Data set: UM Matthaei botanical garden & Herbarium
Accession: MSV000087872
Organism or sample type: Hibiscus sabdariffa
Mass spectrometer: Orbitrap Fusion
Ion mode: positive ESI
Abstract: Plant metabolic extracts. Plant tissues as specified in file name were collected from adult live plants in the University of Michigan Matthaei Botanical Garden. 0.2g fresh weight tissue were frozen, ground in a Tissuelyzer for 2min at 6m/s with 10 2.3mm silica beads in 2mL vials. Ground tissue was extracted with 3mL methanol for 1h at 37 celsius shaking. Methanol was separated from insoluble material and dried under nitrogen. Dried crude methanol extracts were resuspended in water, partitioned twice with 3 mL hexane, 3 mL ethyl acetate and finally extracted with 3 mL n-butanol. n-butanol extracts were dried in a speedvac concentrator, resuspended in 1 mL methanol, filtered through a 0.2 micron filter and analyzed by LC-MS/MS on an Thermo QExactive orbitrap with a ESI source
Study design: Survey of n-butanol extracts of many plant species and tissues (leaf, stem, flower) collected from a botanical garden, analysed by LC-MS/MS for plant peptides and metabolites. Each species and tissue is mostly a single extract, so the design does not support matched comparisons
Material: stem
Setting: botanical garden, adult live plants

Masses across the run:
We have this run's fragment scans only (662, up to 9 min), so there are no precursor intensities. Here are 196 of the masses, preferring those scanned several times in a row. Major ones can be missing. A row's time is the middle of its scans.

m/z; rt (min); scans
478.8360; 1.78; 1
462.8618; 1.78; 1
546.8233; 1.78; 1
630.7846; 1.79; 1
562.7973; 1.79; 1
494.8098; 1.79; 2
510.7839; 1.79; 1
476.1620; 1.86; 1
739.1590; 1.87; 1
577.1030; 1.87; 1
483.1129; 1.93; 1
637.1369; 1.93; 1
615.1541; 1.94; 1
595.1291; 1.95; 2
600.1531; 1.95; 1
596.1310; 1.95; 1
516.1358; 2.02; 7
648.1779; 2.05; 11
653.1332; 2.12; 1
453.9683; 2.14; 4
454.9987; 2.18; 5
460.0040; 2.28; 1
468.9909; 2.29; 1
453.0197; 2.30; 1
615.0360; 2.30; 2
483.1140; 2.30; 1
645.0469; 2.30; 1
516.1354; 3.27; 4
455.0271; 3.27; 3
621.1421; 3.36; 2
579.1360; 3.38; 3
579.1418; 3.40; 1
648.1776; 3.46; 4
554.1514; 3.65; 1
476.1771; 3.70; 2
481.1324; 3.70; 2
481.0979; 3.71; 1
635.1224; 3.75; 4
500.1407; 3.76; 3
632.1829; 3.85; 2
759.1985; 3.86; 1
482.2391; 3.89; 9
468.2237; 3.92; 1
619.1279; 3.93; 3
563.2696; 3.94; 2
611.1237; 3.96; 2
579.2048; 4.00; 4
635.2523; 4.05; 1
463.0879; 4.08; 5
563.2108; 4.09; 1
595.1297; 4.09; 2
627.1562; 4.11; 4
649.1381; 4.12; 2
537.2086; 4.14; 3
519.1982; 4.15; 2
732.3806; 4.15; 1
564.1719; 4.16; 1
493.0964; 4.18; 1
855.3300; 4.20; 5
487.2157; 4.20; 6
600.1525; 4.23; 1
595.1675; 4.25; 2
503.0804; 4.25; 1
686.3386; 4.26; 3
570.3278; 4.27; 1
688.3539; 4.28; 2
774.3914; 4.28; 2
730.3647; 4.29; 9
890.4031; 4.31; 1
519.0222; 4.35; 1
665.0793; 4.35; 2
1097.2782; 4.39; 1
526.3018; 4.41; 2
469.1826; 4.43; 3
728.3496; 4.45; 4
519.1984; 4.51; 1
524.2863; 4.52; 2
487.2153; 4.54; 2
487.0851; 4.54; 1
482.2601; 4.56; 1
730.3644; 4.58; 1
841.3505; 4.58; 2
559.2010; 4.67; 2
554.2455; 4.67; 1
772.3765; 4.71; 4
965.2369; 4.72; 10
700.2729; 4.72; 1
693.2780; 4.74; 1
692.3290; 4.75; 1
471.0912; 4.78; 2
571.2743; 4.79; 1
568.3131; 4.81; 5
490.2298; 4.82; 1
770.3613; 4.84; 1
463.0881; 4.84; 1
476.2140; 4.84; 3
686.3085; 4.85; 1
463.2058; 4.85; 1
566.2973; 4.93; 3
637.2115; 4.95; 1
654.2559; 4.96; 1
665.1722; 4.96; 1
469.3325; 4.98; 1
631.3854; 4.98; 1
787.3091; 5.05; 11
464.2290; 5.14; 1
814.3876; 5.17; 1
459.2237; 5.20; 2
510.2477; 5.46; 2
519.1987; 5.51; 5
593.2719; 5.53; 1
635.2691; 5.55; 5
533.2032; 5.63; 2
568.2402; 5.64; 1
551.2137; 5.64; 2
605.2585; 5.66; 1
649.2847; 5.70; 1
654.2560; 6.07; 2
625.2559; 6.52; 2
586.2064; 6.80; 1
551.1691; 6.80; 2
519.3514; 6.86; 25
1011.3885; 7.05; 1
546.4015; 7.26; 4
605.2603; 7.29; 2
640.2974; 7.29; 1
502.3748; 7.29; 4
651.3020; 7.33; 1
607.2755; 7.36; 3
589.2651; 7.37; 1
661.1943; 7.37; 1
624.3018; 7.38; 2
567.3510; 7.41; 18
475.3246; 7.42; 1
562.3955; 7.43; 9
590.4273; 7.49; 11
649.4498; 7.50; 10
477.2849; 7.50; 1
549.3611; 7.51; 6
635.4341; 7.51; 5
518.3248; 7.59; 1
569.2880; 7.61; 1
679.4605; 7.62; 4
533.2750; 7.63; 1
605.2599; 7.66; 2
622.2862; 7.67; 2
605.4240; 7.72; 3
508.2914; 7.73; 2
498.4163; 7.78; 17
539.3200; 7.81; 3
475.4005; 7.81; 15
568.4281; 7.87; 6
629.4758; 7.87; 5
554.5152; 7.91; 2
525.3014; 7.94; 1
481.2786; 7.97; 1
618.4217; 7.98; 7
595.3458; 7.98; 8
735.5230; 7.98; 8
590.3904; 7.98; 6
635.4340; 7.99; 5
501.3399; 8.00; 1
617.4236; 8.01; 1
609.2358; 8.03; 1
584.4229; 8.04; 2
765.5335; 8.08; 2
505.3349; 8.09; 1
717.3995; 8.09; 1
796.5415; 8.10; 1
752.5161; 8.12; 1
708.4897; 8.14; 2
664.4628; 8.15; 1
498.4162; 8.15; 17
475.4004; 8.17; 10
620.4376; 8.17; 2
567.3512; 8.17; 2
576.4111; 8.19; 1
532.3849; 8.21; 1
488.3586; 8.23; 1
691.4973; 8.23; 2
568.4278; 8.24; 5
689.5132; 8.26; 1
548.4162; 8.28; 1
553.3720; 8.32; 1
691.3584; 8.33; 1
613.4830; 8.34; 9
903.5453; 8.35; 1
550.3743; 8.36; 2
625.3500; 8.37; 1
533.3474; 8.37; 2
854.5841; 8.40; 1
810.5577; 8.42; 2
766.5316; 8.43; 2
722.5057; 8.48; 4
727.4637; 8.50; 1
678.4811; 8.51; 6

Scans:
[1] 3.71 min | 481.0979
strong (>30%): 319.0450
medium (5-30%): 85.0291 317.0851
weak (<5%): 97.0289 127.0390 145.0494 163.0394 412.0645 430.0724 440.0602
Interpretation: [M+H]+, C21H20O13, O=c1c(OC2OC(CO)C(O)C(O)C2O)c(-c2cc(O)c(O)c(O)c2)oc2cc(O)cc(O)c12, Myricetin-3-O-galactoside [level 2] A positional isomer or stereoisomer could give the same spectrum. (Flavonoids).
Fragment ions: 85.0291 C4H5O2+; 97.0289 C5H5O2+; 127.0390 C6H7O3+; 145.0494 C6H9O4+; 319.0450 C15H11O8+

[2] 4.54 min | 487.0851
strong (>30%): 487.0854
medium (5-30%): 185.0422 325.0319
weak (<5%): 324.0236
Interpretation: Tentatively Hyperoside, O=c1c(OC2OC(CO)C(O)C(O)C2O)c(-c2ccc(O)c(O)c2)oc2cc(O)cc(O)c12 or a related isomer (C21H20O12, [M+Na]+). Class: Flavonoids.
Fragment ions: 185.0422 C6H10NaO5+; 324.0236 C15H9NaO7+•; 325.0319 C15H10NaO7+; 487.0854 C21H20NaO12+ (precursor)

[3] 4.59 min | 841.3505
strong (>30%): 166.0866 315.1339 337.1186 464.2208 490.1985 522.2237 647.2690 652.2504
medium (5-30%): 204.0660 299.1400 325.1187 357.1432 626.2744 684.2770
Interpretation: Tentatively COC(=O)C1C(=O)c2c([nH]c(Cc3[nH]c(C=O)c(C)c3CCOC3OC(CO)C(O)C(O)C3O)c2C)C1c1[nH]c(CC2NC(=O)C(C(O)CO)=C2C)c(C)c1CCC(=O)O or a related isomer (C41H52N4O15, [M+H]+). Class: Tetrapyrroles and derivatives.
Fragment ions: 166.0866 C9H12NO2+; 204.0660 C11H10NO3+; 299.1400 C17H19N2O3+; 315.1339 C17H19N2O4+; 325.1187 C18H17N2O4+; 337.1186 C19H17N2O4+; 357.1432 C19H21N2O5+; 490.1985 C27H28N3O6+; 522.2237 C28H32N3O7+; 652.2504 C33H38N3O11+; 684.2770 C34H42N3O12+

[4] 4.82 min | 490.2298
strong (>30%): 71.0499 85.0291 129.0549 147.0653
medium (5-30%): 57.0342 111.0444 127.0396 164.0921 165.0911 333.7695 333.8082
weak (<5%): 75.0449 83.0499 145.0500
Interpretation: Tentatively Eugenol rutinoside, C=CCc1ccc(OC2OC(COC3OC(C)C(O)C(O)C3O)C(O)C(O)C2O)c(OC)c1 or a related isomer (C22H32O11, [M+NH4]+).
Fragment ions: 57.0342 C3H5O+; 71.0499 C4H7O+; 75.0449 C3H7O2+; 83.0499 C5H7O+; 85.0291 C4H5O2+; 111.0444 C6H7O2+; 127.0396 C6H7O3+; 129.0549 C6H9O3+; 145.0500 C6H9O4+; 147.0653 C6H11O4+; 164.0921 C6H14NO4+; 165.0911 C10H13O2+
Structure candidates for C22H32O11 [M+NH4]+, most likely first: Eugenol rutinoside, C=CCc1ccc(OC2OC(COC3OC(C)C(O)C(O)C3O)C(O)C(O)C2O)c(OC)c1 (0.35); none of these (0.65)

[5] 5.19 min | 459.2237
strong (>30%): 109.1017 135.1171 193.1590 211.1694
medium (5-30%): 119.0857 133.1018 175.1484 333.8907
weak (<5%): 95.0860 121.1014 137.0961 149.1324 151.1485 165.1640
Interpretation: Tentatively CC1=CC(=O)CC(C)(C)C1CCC(C)OC1OC(COC(=O)CC(=O)O)C(O)C(O)C1O or a related isomer (C22H34O10, [M+H]+). Class: Fatty Acyls.
Fragment ions: 109.1017 C8H13+; 119.0857 C9H11+; 121.1014 C9H13+; 133.1018 C10H13+; 135.1171 C10H15+; 137.0961 C9H13O+; 175.1484 C13H19+; 193.1590 C13H21O+; 211.1694 C13H23O2+

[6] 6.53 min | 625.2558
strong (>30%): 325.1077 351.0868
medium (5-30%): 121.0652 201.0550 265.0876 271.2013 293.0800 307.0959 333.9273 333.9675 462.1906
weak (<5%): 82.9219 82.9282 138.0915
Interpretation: [M+H]+ of C36H36N2O8: Grossamide or its isomer, COc1cc(C2Oc3c(OC)cc(C=CC(=O)NCCc4ccc(O)cc4)cc3C2C(=O)NCCc2ccc(O)cc2)ccc1O, or an isomer much like it. Class: 2-arylbenzofuran flavonoids.
Fragment ions: 121.0652 C8H9O+; 138.0915 C8H12NO+; 201.0550 C12H9O3+; 265.0876 C17H13O3+; 293.0800 C18H13O4+; 307.0959 C19H15O4+; 325.1077 C19H17O5+; 351.0868 C20H15O6+; 462.1906 C27H28NO6+
Structure candidates for C36H36N2O8 [M+H]+, most likely first: Grossamide or its isomer, COc1cc(C2Oc3c(OC)cc(C=CC(=O)NCCc4ccc(O)cc4)cc3C2C(=O)NCCc2ccc(O)cc2)ccc1O (0.49); COc1cc(C=C(Oc2ccc(C=CC(=O)NCCc3ccc(O)cc3)cc2OC)C(=O)NCCc2ccc(O)cc2)ccc1O (0.03); none of these (0.48)

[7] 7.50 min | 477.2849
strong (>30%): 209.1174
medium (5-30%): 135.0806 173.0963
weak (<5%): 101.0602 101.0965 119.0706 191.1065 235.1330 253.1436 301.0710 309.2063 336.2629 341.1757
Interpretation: Likely CCCCOCCOCC(O)COc1ccc(C(C)(C)c2ccc(OCC(O)CO)cc2)cc1 (C27H40O7, [M+H]+). Class: Benzene and substituted derivatives.
Fragment ions: 135.0806 C9H11O+; 173.0963 C12H13O+; 209.1174 C12H17O3+ (*C(C)(C)c1ccc(OCC(O)CO)cc1); 309.2063 C18H29O4+
Structure candidates for C27H40O7 [M+H]+, most likely first: CCCCOCCOCC(O)COc1ccc(C(C)(C)c2ccc(OCC(O)CO)cc2)cc1 (0.73); none of these (0.27)

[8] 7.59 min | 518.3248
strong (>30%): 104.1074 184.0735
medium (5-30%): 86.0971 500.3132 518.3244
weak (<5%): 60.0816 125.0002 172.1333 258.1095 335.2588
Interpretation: Level 3: LPC 18:3 | C26H48NO7P | [M+H]+.
Fragment ions: 86.0971 C5H12N+; 104.1074 C5H14NO+; 184.0735 C5H15NO4P+; 500.3132 C26H47NO6P+ (loss of H2O); 518.3244 C26H49NO7P+ (precursor)

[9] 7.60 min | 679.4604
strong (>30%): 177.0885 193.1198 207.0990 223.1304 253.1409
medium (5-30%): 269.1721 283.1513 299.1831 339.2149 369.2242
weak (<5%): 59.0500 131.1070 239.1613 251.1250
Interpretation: Likely PPG (11), CC(O)COC(C)COC(C)COC(C)COC(C)COC(C)COC(C)COC(C)COC(C)COC(C)COC(C)CO (C33H68O12, [M+Na]+). Class: Organooxygen compounds. This ion alone may not settle the call.
Fragment ions: 131.1070 C7H15O2+; 269.1721 C13H26NaO4+; 299.1831 C14H28NaO5+

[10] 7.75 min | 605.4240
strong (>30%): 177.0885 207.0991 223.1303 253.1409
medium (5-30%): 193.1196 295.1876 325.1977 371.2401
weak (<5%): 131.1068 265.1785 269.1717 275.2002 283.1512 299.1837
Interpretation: Tentatively Polidocanol, CCCCCCCCCCCCOCCOCCOCCOCCOCCOCCOCCOCCOCCO or a related isomer (C30H62O10, [M+Na]+). This ion alone may not settle the call.
Fragment ions: 269.1717 C13H26NaO4+; 275.2002 C18H27O2+; 299.1837 C14H28NaO5+; 371.2401 C18H36NaO6+

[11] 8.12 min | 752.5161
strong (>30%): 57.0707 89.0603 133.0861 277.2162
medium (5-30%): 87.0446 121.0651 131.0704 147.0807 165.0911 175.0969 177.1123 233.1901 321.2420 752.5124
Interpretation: Likely CC(C)(C)CC(C)(C)c1ccc(OCCOCCOCCOCCOCCOCCOCCOCCOCCOCCOCCOCCO)cc1 (C38H70O13, [M+NH4]+). Class: Benzene and substituted derivatives.
Fragment ions: 57.0707 C4H9+ (*C(C)(C)C); 87.0446 C4H7O2+; 89.0603 C4H9O2+ (*CCOCCO); 121.0651 C8H9O+; 131.0704 C6H11O3+; 133.0861 C6H13O3+ (*CCOCCOCCO); 147.0807 C10H11O+; 165.0911 C10H13O2+; 175.0969 C8H15O4+; 177.1123 C8H17O4+ (*CCOCCOCCOCCO); 233.1901 C16H25O+ (*CCOc1ccc(C(C)(C)CC(C)(C)C)cc1); 277.2162 C18H29O2+ (*CCOCCOc1ccc(C(C)(C)CC(C)(C)C)cc1); 321.2420 C20H33O3+ (*CCOCCOCCOc1ccc(C(C)(C)CC(C)(C)C)cc1); 752.5124 C38H74NO13+ (precursor)
Structure candidates for C38H70O13 [M+NH4]+, most likely first: CC(C)(C)CC(C)(C)c1ccc(OCCOCCOCCOCCOCCOCCOCCOCCOCCOCCOCCOCCO)cc1 (0.74); CCCCCCCCc1ccc(OCCOCCOCCOCCOCCOCCOCCOCCOCCOCCOCCOCCO)cc1 (0.04); none of these (0.22)

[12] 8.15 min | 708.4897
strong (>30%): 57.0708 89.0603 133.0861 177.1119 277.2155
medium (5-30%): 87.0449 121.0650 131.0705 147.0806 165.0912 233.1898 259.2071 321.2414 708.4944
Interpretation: Likely Octoxynol-11, CC(C)(C)CC(C)(C)c1ccc(OCCOCCOCCOCCOCCOCCOCCOCCOCCOCCOCCO)cc1 (C36H66O12, [M+NH4]+). Class: Benzene and substituted derivatives.
Fragment ions: 57.0708 C4H9+ (*C(C)(C)C); 87.0449 C4H7O2+; 89.0603 C4H9O2+ (*CCOCCO); 121.0650 C8H9O+; 131.0705 C6H11O3+; 133.0861 C6H13O3+ (*CCOCCOCCO); 147.0806 C10H11O+; 165.0912 C10H13O2+; 177.1119 C8H17O4+ (*CCOCCOCCOCCO); 233.1898 C16H25O+ (*CCOc1ccc(C(C)(C)CC(C)(C)C)cc1); 259.2071 C18H27O+; 277.2155 C18H29O2+ (*CCOCCOc1ccc(C(C)(C)CC(C)(C)C)cc1); 321.2414 C20H33O3+ (*CCOCCOCCOc1ccc(C(C)(C)CC(C)(C)C)cc1); 708.4944 C36H70NO12+ (precursor)
Structure candidates for C36H66O12 [M+NH4]+, most likely first: Octoxynol-11, CC(C)(C)CC(C)(C)c1ccc(OCCOCCOCCOCCOCCOCCOCCOCCOCCOCCOCCO)cc1 (0.74); CCCCCCCCc1ccc(OCCOCCOCCOCCOCCOCCOCCOCCOCCOCCOCCO)cc1 (0.03); none of these (0.23)

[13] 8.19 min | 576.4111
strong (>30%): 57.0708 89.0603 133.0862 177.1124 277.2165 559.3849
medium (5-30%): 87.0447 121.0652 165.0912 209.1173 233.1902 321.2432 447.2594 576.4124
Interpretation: [M+NH4]+ of C30H54O9; best candidate, uncertain: Anapoe-X-114, CC(C)(C)CC(C)(C)c1ccc(OCCOCCOCCOCCOCCOCCOCCOCCO)cc1.
Fragment ions: 57.0708 C4H9+; 87.0447 C4H7O2+; 89.0603 C4H9O2+; 121.0652 C8H9O+; 133.0862 C6H13O3+; 165.0912 C10H13O2+; 177.1124 C8H17O4+; 209.1173 C12H17O3+; 233.1902 C16H25O+; 277.2165 C18H29O2+; 447.2594 C22H39O9+; 559.3849 C30H55O9+ (loss of NH3); 576.4124 C30H58NO9+ (precursor)
Structure candidates for C30H54O9 [M+NH4]+, most likely first: Anapoe-X-114, CC(C)(C)CC(C)(C)c1ccc(OCCOCCOCCOCCOCCOCCOCCOCCO)cc1 (0.54); CCCCCCCCc1ccc(OCCOCCOCCOCCOCCOCCOCCOCCO)cc1 (0.11); none of these (0.35)

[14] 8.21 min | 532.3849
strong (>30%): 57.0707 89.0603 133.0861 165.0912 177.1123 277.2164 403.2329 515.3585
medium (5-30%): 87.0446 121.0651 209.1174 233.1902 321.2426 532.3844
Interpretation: Likely CC(C)(C)CC(C)(C)c1ccc(OCCOCCOCCOCCOCCOCCOCCO)cc1 (C28H50O8, [M+NH4]+). Class: Benzene and substituted derivatives.
Fragment ions: 57.0707 C4H9+ (*C(C)(C)C); 87.0446 C4H7O2+; 121.0651 C8H9O+; 165.0912 C10H13O2+; 209.1174 C12H17O3+; 233.1902 C16H25O+ (*CCOc1ccc(C(C)(C)CC(C)(C)C)cc1); 277.2164 C18H29O2+ (*CCOCCOc1ccc(C(C)(C)CC(C)(C)C)cc1); 403.2329 C20H35O8+ (*c1ccc(OCCOCCOCCOCCOCCOCCOCCO)cc1); 515.3585 C28H51O8+ (loss of NH3); 532.3844 C28H54NO8+ (precursor)
Structure candidates for C28H50O8 [M+NH4]+, most likely first: CC(C)(C)CC(C)(C)c1ccc(OCCOCCOCCOCCOCCOCCOCCO)cc1 (0.79); none of these (0.21)

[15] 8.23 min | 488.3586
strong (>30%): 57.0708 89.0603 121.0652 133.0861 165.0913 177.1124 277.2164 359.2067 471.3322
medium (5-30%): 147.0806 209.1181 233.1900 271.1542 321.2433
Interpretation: Likely CC(C)(C)CC(C)(C)c1ccc(OCCOCCOCCOCCOCCOCCO)cc1 (C26H46O7, [M+NH4]+). Class: Benzene and substituted derivatives.
Fragment ions: 57.0708 C4H9+ (*C(C)(C)C); 121.0652 C8H9O+; 147.0806 C10H11O+; 165.0913 C10H13O2+; 209.1181 C12H17O3+; 233.1900 C16H25O+ (*CCOc1ccc(C(C)(C)CC(C)(C)C)cc1); 271.1542 C14H23O5+; 359.2067 C18H31O7+ (*c1ccc(OCCOCCOCCOCCOCCOCCO)cc1); 471.3322 C26H47O7+ (loss of NH3)
Structure candidates for C26H46O7 [M+NH4]+, most likely first: CC(C)(C)CC(C)(C)c1ccc(OCCOCCOCCOCCOCCOCCO)cc1 (0.78); none of these (0.22)

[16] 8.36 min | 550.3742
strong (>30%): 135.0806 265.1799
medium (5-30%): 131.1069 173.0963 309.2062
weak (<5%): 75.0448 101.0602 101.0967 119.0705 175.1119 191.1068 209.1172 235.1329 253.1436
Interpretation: [M+NH4]+ of C31H48O7; best candidate, uncertain: CCCCOCCOCC(O)COc1ccc(C(C)(C)c2ccc(OCC(O)COCCCC)cc2)cc1. Class: Benzene and substituted derivatives.
Fragment ions: 131.1069 C7H15O2+; 135.0806 C9H11O+; 173.0963 C12H13O+; 253.1436 C14H21O4+; 265.1799 C16H25O3+; 309.2062 C18H29O4+
Structure candidates for C31H48O7 [M+NH4]+, most likely first: CCCCOCCOCC(O)COc1ccc(C(C)(C)c2ccc(OCC(O)COCCCC)cc2)cc1 (0.65); CC(C)COCCOCC(O)COc1ccc(C(C)(C)c2ccc(OCC(O)COCC(C)C)cc2)cc1 (in silico) (0.03); none of these (0.32)

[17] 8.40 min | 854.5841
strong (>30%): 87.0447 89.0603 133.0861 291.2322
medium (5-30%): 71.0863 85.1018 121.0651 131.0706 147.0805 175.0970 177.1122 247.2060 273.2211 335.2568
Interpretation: Tentatively CCCCCCCCCc1ccc(OCCOCCOCCOCCOCCOCCOCCOCCOCCOCCOCCOCCOCCOCCO)cc1 or a related isomer (C43H80O15, [M+NH4]+). Class: Phenol ethers.
Fragment ions: 71.0863 C5H11+; 85.1018 C6H13+; 87.0447 C4H7O2+; 89.0603 C4H9O2+; 121.0651 C8H9O+; 131.0706 C6H11O3+; 133.0861 C6H13O3+; 147.0805 C10H11O+; 175.0970 C8H15O4+; 177.1122 C8H17O4+; 247.2060 C17H27O+; 273.2211 C19H29O+; 291.2322 C19H31O2+; 335.2568 C21H35O3+
Structure candidates for C43H80O15 [M+NH4]+, most likely first: CCCCCCCCCc1ccc(OCCOCCOCCOCCOCCOCCOCCOCCOCCOCCOCCOCCOCCOCCO)cc1 (0.33); CCC(C)CCC(CC)c1ccc(OCCOCCOCCOCCOCCOCCOCCOCCOCCOCCOCCOCCOCCOCCO)cc1 (0.06); CCCCCCC(C)(C)c1ccc(OCCOCCOCCOCCOCCOCCOCCOCCOCCOCCOCCOCCOCCOCCO)cc1 (0.04); none of these (0.57)

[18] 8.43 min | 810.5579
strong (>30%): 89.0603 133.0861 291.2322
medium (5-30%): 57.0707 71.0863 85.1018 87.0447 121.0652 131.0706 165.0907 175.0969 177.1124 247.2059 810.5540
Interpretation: Tentatively CCCCCCCCCc1ccc(OCCOCCOCCOCCOCCOCCOCCOCCOCCOCCOCCOCCOCCO)cc1 or a related isomer (C41H76O14, [M+NH4]+).
Fragment ions: 57.0707 C4H9+; 71.0863 C5H11+; 85.1018 C6H13+; 87.0447 C4H7O2+; 89.0603 C4H9O2+; 121.0652 C8H9O+; 131.0706 C6H11O3+; 133.0861 C6H13O3+; 165.0907 C10H13O2+; 175.0969 C8H15O4+; 177.1124 C8H17O4+; 247.2059 C17H27O+; 291.2322 C19H31O2+; 810.5540 C41H80NO14+ (precursor)
Structure candidates for C41H76O14 [M+NH4]+, most likely first: CCCCCCCCCc1ccc(OCCOCCOCCOCCOCCOCCOCCOCCOCCOCCOCCOCCOCCO)cc1 (0.23); CCCCCCC(C)(C)c1ccc(OCCOCCOCCOCCOCCOCCOCCOCCOCCOCCOCCOCCOCCO)cc1 (0.05); CCC(C)CCC(CC)c1ccc(OCCOCCOCCOCCOCCOCCOCCOCCOCCOCCOCCOCCOCCO)cc1 (0.05); CCCCCC(C)(CC)c1ccc(OCCOCCOCCOCCOCCOCCOCCOCCOCCOCCOCCOCCOCCO)cc1 (0.03); none of these (0.64)

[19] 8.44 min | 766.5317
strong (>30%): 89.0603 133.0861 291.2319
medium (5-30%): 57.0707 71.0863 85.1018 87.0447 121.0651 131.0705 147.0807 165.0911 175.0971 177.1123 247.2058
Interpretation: Tentatively CCCCCCCCCc1ccc(OCCOCCOCCOCCOCCOCCOCCOCCOCCOCCOCCOCCO)cc1 or a related isomer (C39H72O13, [M+NH4]+).
Fragment ions: 57.0707 C4H9+; 71.0863 C5H11+; 85.1018 C6H13+; 87.0447 C4H7O2+; 89.0603 C4H9O2+; 121.0651 C8H9O+; 131.0705 C6H11O3+; 133.0861 C6H13O3+; 147.0807 C10H11O+; 165.0911 C10H13O2+; 175.0971 C8H15O4+; 177.1123 C8H17O4+; 247.2058 C17H27O+; 291.2319 C19H31O2+
Structure candidates for C39H72O13 [M+NH4]+, most likely first: CCCCCCCCCc1ccc(OCCOCCOCCOCCOCCOCCOCCOCCOCCOCCOCCOCCO)cc1 (0.33); CCCCCCC(C)(C)c1ccc(OCCOCCOCCOCCOCCOCCOCCOCCOCCOCCOCCOCCO)cc1 (0.04); none of these (0.63)

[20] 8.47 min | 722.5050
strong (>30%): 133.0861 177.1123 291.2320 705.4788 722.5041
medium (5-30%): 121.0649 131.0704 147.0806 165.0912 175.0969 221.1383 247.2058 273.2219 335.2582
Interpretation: Tentatively CCCCCCCCCc1ccc(OCCOCCOCCOCCOCCOCCOCCOCCOCCOCCOCCO)cc1 or a related isomer (C37H68O12, [M+NH4]+). Class: Phenol ethers.
Fragment ions: 121.0649 C8H9O+; 131.0704 C6H11O3+; 133.0861 C6H13O3+; 147.0806 C10H11O+; 165.0912 C10H13O2+; 175.0969 C8H15O4+; 177.1123 C8H17O4+; 221.1383 C10H21O5+; 247.2058 C17H27O+; 273.2219 C19H29O+; 291.2320 C19H31O2+; 335.2582 C21H35O3+; 705.4788 C37H69O12+ (loss of NH3); 722.5041 C37H72NO12+ (precursor)
Structure candidates for C37H68O12 [M+NH4]+, most likely first: CCCCCCCCCc1ccc(OCCOCCOCCOCCOCCOCCOCCOCCOCCOCCOCCO)cc1 (0.39); CCCCCCC(C)(C)c1ccc(OCCOCCOCCOCCOCCOCCOCCOCCOCCOCCOCCO)cc1 (0.05); CCC(C)CCC(CC)c1ccc(OCCOCCOCCOCCOCCOCCOCCOCCOCCOCCOCCO)cc1 (0.05); CCCCCC(C)(CC)c1ccc(OCCOCCOCCOCCOCCOCCOCCOCCOCCOCCOCCO)cc1 (0.04); none of these (0.47)

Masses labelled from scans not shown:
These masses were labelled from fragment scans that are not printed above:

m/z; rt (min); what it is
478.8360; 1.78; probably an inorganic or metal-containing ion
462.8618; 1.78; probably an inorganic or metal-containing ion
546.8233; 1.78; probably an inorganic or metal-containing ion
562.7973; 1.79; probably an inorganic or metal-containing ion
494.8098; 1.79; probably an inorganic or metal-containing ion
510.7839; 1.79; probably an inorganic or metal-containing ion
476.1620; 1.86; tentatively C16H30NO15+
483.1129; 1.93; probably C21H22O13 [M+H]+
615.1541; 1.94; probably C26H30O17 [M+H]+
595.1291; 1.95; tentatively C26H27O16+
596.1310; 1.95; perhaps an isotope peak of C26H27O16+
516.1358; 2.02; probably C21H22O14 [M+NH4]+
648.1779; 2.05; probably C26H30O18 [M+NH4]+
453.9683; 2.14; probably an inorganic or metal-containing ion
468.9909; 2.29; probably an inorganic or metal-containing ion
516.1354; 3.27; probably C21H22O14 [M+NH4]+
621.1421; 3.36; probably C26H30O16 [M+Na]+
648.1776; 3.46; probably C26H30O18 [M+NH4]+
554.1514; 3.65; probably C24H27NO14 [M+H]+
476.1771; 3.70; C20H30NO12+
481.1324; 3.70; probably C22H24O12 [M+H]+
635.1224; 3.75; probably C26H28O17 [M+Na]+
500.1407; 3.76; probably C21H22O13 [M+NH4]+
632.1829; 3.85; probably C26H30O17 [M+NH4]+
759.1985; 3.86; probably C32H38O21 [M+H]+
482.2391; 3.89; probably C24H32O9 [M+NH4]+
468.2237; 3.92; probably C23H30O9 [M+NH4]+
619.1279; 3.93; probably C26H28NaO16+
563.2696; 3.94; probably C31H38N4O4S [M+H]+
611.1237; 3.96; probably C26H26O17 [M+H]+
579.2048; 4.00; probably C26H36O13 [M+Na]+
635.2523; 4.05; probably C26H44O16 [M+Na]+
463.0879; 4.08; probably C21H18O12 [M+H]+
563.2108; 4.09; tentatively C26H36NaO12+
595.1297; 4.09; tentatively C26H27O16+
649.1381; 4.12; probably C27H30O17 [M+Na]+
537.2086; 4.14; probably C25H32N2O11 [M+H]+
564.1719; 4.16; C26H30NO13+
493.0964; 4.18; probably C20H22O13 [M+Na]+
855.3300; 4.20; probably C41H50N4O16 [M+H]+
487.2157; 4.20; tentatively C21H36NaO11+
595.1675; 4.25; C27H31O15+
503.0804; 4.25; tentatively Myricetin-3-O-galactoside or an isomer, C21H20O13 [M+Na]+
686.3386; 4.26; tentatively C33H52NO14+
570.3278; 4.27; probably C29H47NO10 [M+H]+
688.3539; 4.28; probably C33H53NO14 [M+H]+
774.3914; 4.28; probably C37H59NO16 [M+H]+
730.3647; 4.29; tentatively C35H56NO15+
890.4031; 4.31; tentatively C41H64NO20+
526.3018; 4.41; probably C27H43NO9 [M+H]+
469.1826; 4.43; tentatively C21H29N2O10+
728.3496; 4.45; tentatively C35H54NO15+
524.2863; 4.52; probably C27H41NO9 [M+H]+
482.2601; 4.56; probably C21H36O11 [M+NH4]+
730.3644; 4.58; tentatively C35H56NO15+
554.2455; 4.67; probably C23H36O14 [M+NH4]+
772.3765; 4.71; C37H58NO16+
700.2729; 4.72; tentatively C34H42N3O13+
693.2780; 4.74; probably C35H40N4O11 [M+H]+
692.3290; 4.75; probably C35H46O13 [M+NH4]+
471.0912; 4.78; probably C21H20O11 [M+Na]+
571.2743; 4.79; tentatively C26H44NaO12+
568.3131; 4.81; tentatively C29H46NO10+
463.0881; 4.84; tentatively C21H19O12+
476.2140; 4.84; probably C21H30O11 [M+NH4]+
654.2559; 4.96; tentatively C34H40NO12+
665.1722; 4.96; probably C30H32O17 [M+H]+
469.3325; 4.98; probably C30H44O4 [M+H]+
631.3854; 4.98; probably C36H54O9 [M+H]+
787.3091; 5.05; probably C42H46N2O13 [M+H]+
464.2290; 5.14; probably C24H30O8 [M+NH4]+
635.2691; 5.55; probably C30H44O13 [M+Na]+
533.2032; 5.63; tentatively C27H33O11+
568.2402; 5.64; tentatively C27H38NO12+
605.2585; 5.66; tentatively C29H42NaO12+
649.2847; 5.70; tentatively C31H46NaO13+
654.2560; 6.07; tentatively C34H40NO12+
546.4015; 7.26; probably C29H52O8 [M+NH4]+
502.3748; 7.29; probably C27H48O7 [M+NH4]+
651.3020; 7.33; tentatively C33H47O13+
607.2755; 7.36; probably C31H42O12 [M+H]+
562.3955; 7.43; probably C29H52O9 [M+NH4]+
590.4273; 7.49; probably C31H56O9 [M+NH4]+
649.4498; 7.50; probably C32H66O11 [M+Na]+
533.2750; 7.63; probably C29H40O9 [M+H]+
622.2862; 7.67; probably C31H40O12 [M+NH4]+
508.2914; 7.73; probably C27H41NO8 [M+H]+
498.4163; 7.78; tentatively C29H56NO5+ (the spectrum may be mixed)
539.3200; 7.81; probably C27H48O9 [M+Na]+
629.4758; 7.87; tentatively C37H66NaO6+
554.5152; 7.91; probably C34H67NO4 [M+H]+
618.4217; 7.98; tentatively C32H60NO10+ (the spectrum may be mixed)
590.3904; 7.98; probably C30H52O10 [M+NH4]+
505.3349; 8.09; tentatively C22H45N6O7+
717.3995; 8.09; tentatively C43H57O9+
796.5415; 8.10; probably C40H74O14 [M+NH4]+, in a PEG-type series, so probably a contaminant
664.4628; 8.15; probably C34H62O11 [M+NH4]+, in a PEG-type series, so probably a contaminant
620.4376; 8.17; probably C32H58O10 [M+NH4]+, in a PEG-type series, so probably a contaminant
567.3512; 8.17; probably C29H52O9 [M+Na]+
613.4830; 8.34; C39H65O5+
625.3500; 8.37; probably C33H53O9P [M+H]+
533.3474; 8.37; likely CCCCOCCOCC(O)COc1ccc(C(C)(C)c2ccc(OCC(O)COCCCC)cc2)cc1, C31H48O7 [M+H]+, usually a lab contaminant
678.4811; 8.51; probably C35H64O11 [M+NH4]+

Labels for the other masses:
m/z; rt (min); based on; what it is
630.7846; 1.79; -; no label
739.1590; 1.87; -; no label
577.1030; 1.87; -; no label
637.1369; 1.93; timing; probably [M+Na]+ of the molecule that gives 615.1541 (C26H30O17)
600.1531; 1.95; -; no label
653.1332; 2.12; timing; probably [M+Na]+ of the molecule that gives 648.1779 (C26H30O18)
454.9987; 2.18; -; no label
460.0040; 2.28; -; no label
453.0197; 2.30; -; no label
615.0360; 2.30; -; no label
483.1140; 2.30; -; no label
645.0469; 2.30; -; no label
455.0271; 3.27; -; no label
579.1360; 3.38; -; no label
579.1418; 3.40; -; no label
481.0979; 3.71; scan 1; putatively Myricetin-3-O-galactoside or an isomer, C21H20O13 [M+H]+
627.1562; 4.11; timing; probably [M+H]+ of the molecule that gives 649.1381 (C27H30O17)
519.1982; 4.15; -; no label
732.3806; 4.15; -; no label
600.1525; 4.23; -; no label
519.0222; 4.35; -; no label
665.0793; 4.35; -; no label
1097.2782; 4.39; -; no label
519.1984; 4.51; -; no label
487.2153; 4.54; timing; probably [M+Na]+ of the molecule that gives 482.2601 (C21H36O11)
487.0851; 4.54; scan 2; tentatively Hyperoside or an isomer, C21H20O12 [M+Na]+
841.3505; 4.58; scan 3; tentatively COC(=O)C1C(=O)c2c([nH]c(Cc3[nH]c(C=O)c(C)c3CCOC3OC(CO)C(O)C(O)C3O)c2C)C1c1[nH]c(CC2NC(=O)C(C(O)CO)=C2C)c(C)c1CCC(=O)O or an isomer, C41H52N4O15 [M+H]+
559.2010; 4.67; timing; probably [M+Na]+ of the molecule that gives 554.2455 (C23H36O14)
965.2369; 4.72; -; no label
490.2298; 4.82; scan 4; tentatively Eugenol rutinoside or an isomer, C22H32O11 [M+NH4]+
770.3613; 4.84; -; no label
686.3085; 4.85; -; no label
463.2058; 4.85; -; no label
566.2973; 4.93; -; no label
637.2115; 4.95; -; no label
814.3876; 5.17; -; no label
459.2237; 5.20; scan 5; tentatively CC1=CC(=O)CC(C)(C)C1CCC(C)OC1OC(COC(=O)CC(=O)O)C(O)C(O)C1O or an isomer, C22H34O10 [M+H]+
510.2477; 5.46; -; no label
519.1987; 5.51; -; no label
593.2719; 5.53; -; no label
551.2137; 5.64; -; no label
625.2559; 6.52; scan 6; Grossamide or its isomer, C36H36N2O8 [M+H]+
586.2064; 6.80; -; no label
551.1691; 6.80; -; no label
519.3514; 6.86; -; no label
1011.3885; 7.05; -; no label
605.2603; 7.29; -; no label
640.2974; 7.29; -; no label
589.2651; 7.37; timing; probably [M+H-H2O]+ of the molecule that gives 607.2755 (C31H42O12)
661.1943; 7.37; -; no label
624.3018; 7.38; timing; probably [M+NH4]+ of the molecule that gives 607.2755 (C31H42O12)
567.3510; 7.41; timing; probably [M+Na]+ of the molecule that gives 562.3955 (C29H52O9)
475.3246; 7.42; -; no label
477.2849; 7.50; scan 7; likely CCCCOCCOCC(O)COc1ccc(C(C)(C)c2ccc(OCC(O)CO)cc2)cc1, C27H40O7 [M+H]+, usually a lab contaminant
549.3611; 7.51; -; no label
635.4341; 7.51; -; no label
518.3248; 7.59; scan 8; LPC 18:3, C26H48NO7P [M+H]+
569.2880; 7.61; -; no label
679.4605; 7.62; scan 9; likely PPG (11), C33H68O12 [M+Na]+, usually a lab contaminant
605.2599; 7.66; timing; probably [M+H]+ of the molecule that gives 622.2862 (C31H40O12)
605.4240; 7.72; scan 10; tentatively Polidocanol or an isomer, C30H62O10 [M+Na]+, usually a lab contaminant
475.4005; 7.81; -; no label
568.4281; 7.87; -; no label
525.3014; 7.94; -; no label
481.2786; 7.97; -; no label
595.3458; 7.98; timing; probably [M+Na]+ of the molecule that gives 590.3904 (C30H52O10)
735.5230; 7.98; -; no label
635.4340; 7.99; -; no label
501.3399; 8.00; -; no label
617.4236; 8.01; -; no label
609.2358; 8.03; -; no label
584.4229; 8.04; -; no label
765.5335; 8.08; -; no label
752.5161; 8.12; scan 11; likely CC(C)(C)CC(C)(C)c1ccc(OCCOCCOCCOCCOCCOCCOCCOCCOCCOCCOCCOCCO)cc1, C38H70O13 [M+NH4]+, usually a lab contaminant
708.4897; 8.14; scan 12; likely Octoxynol-11, C36H66O12 [M+NH4]+, usually a lab contaminant
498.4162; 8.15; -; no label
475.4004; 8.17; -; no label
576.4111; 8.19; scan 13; tentatively Anapoe-X-114, C30H54O9 [M+NH4]+, usually a lab contaminant
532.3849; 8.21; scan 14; likely CC(C)(C)CC(C)(C)c1ccc(OCCOCCOCCOCCOCCOCCOCCO)cc1, C28H50O8 [M+NH4]+, usually a lab contaminant
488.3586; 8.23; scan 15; likely CC(C)(C)CC(C)(C)c1ccc(OCCOCCOCCOCCOCCOCCO)cc1, C26H46O7 [M+NH4]+, usually a lab contaminant
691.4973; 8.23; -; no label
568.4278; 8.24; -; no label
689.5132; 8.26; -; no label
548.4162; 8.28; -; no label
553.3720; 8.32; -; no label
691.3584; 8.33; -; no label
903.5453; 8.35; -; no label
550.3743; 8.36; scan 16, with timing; probably [M+NH4]+ of the molecule that gives 533.3474 (C31H48O7), usually a lab contaminant
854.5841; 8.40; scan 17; tentatively CCCCCCCCCc1ccc(OCCOCCOCCOCCOCCOCCOCCOCCOCCOCCOCCOCCOCCOCCO)cc1 or an isomer, C43H80O15 [M+NH4]+, usually a lab contaminant
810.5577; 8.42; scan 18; tentatively CCCCCCCCCc1ccc(OCCOCCOCCOCCOCCOCCOCCOCCOCCOCCOCCOCCOCCO)cc1 or an isomer, C41H76O14 [M+NH4]+, usually a lab contaminant
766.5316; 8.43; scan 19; tentatively CCCCCCCCCc1ccc(OCCOCCOCCOCCOCCOCCOCCOCCOCCOCCOCCOCCO)cc1 or an isomer, C39H72O13 [M+NH4]+, usually a lab contaminant
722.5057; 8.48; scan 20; tentatively CCCCCCCCCc1ccc(OCCOCCOCCOCCOCCOCCOCCOCCOCCOCCOCCO)cc1 or an isomer, C37H68O12 [M+NH4]+, usually a lab contaminant
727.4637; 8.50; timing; probably [M+Na]+ of the molecule that gives 722.5057 (C37H68O12), usually a lab contaminant

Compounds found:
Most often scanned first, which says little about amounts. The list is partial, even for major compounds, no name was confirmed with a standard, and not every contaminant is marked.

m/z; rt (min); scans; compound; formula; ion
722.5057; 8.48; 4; tentatively CCCCCCCCCc1ccc(OCCOCCOCCOCCOCCOCCOCCOCCOCCOCCOCCO)cc1 or an isomer, usually a lab contaminant; C37H68O12; [M+NH4]+
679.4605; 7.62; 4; likely PPG (11), usually a lab contaminant; C33H68O12; [M+Na]+
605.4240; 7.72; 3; tentatively Polidocanol or an isomer, usually a lab contaminant; C30H62O10; [M+Na]+
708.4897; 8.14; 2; likely Octoxynol-11, usually a lab contaminant; C36H66O12; [M+NH4]+
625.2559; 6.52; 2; Grossamide or its isomer; C36H36N2O8; [M+H]+
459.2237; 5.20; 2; tentatively CC1=CC(=O)CC(C)(C)C1CCC(C)OC1OC(COC(=O)CC(=O)O)C(O)C(O)C1O or an isomer; C22H34O10; [M+H]+
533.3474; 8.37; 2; likely CCCCOCCOCC(O)COc1ccc(C(C)(C)c2ccc(OCC(O)COCCCC)cc2)cc1, usually a lab contaminant; C31H48O7; [M+H]+
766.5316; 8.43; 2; tentatively CCCCCCCCCc1ccc(OCCOCCOCCOCCOCCOCCOCCOCCOCCOCCOCCOCCO)cc1 or an isomer, usually a lab contaminant; C39H72O13; [M+NH4]+
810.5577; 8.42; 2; tentatively CCCCCCCCCc1ccc(OCCOCCOCCOCCOCCOCCOCCOCCOCCOCCOCCOCCOCCO)cc1 or an isomer, usually a lab contaminant; C41H76O14; [M+NH4]+
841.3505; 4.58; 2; tentatively COC(=O)C1C(=O)c2c([nH]c(Cc3[nH]c(C=O)c(C)c3CCOC3OC(CO)C(O)C(O)C3O)c2C)C1c1[nH]c(CC2NC(=O)C(C(O)CO)=C2C)c(C)c1CCC(=O)O or an isomer; C41H52N4O15; [M+H]+
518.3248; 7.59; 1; LPC 18:3; C26H48NO7P; [M+H]+
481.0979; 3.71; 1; putatively Myricetin-3-O-galactoside or an isomer; C21H20O13; [M+H]+
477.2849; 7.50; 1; likely CCCCOCCOCC(O)COc1ccc(C(C)(C)c2ccc(OCC(O)CO)cc2)cc1, usually a lab contaminant; C27H40O7; [M+H]+
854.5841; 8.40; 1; tentatively CCCCCCCCCc1ccc(OCCOCCOCCOCCOCCOCCOCCOCCOCCOCCOCCOCCOCCOCCO)cc1 or an isomer, usually a lab contaminant; C43H80O15; [M+NH4]+
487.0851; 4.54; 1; tentatively Hyperoside or an isomer; C21H20O12; [M+Na]+
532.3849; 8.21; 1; likely CC(C)(C)CC(C)(C)c1ccc(OCCOCCOCCOCCOCCOCCOCCO)cc1, usually a lab contaminant; C28H50O8; [M+NH4]+
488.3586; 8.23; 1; likely CC(C)(C)CC(C)(C)c1ccc(OCCOCCOCCOCCOCCOCCO)cc1, usually a lab contaminant; C26H46O7; [M+NH4]+
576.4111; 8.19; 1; tentatively Anapoe-X-114, usually a lab contaminant; C30H54O9; [M+NH4]+
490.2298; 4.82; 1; tentatively Eugenol rutinoside or an isomer; C22H32O11; [M+NH4]+
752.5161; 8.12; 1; likely CC(C)(C)CC(C)(C)c1ccc(OCCOCCOCCOCCOCCOCCOCCOCCOCCOCCOCCOCCO)cc1, usually a lab contaminant; C38H70O13; [M+NH4]+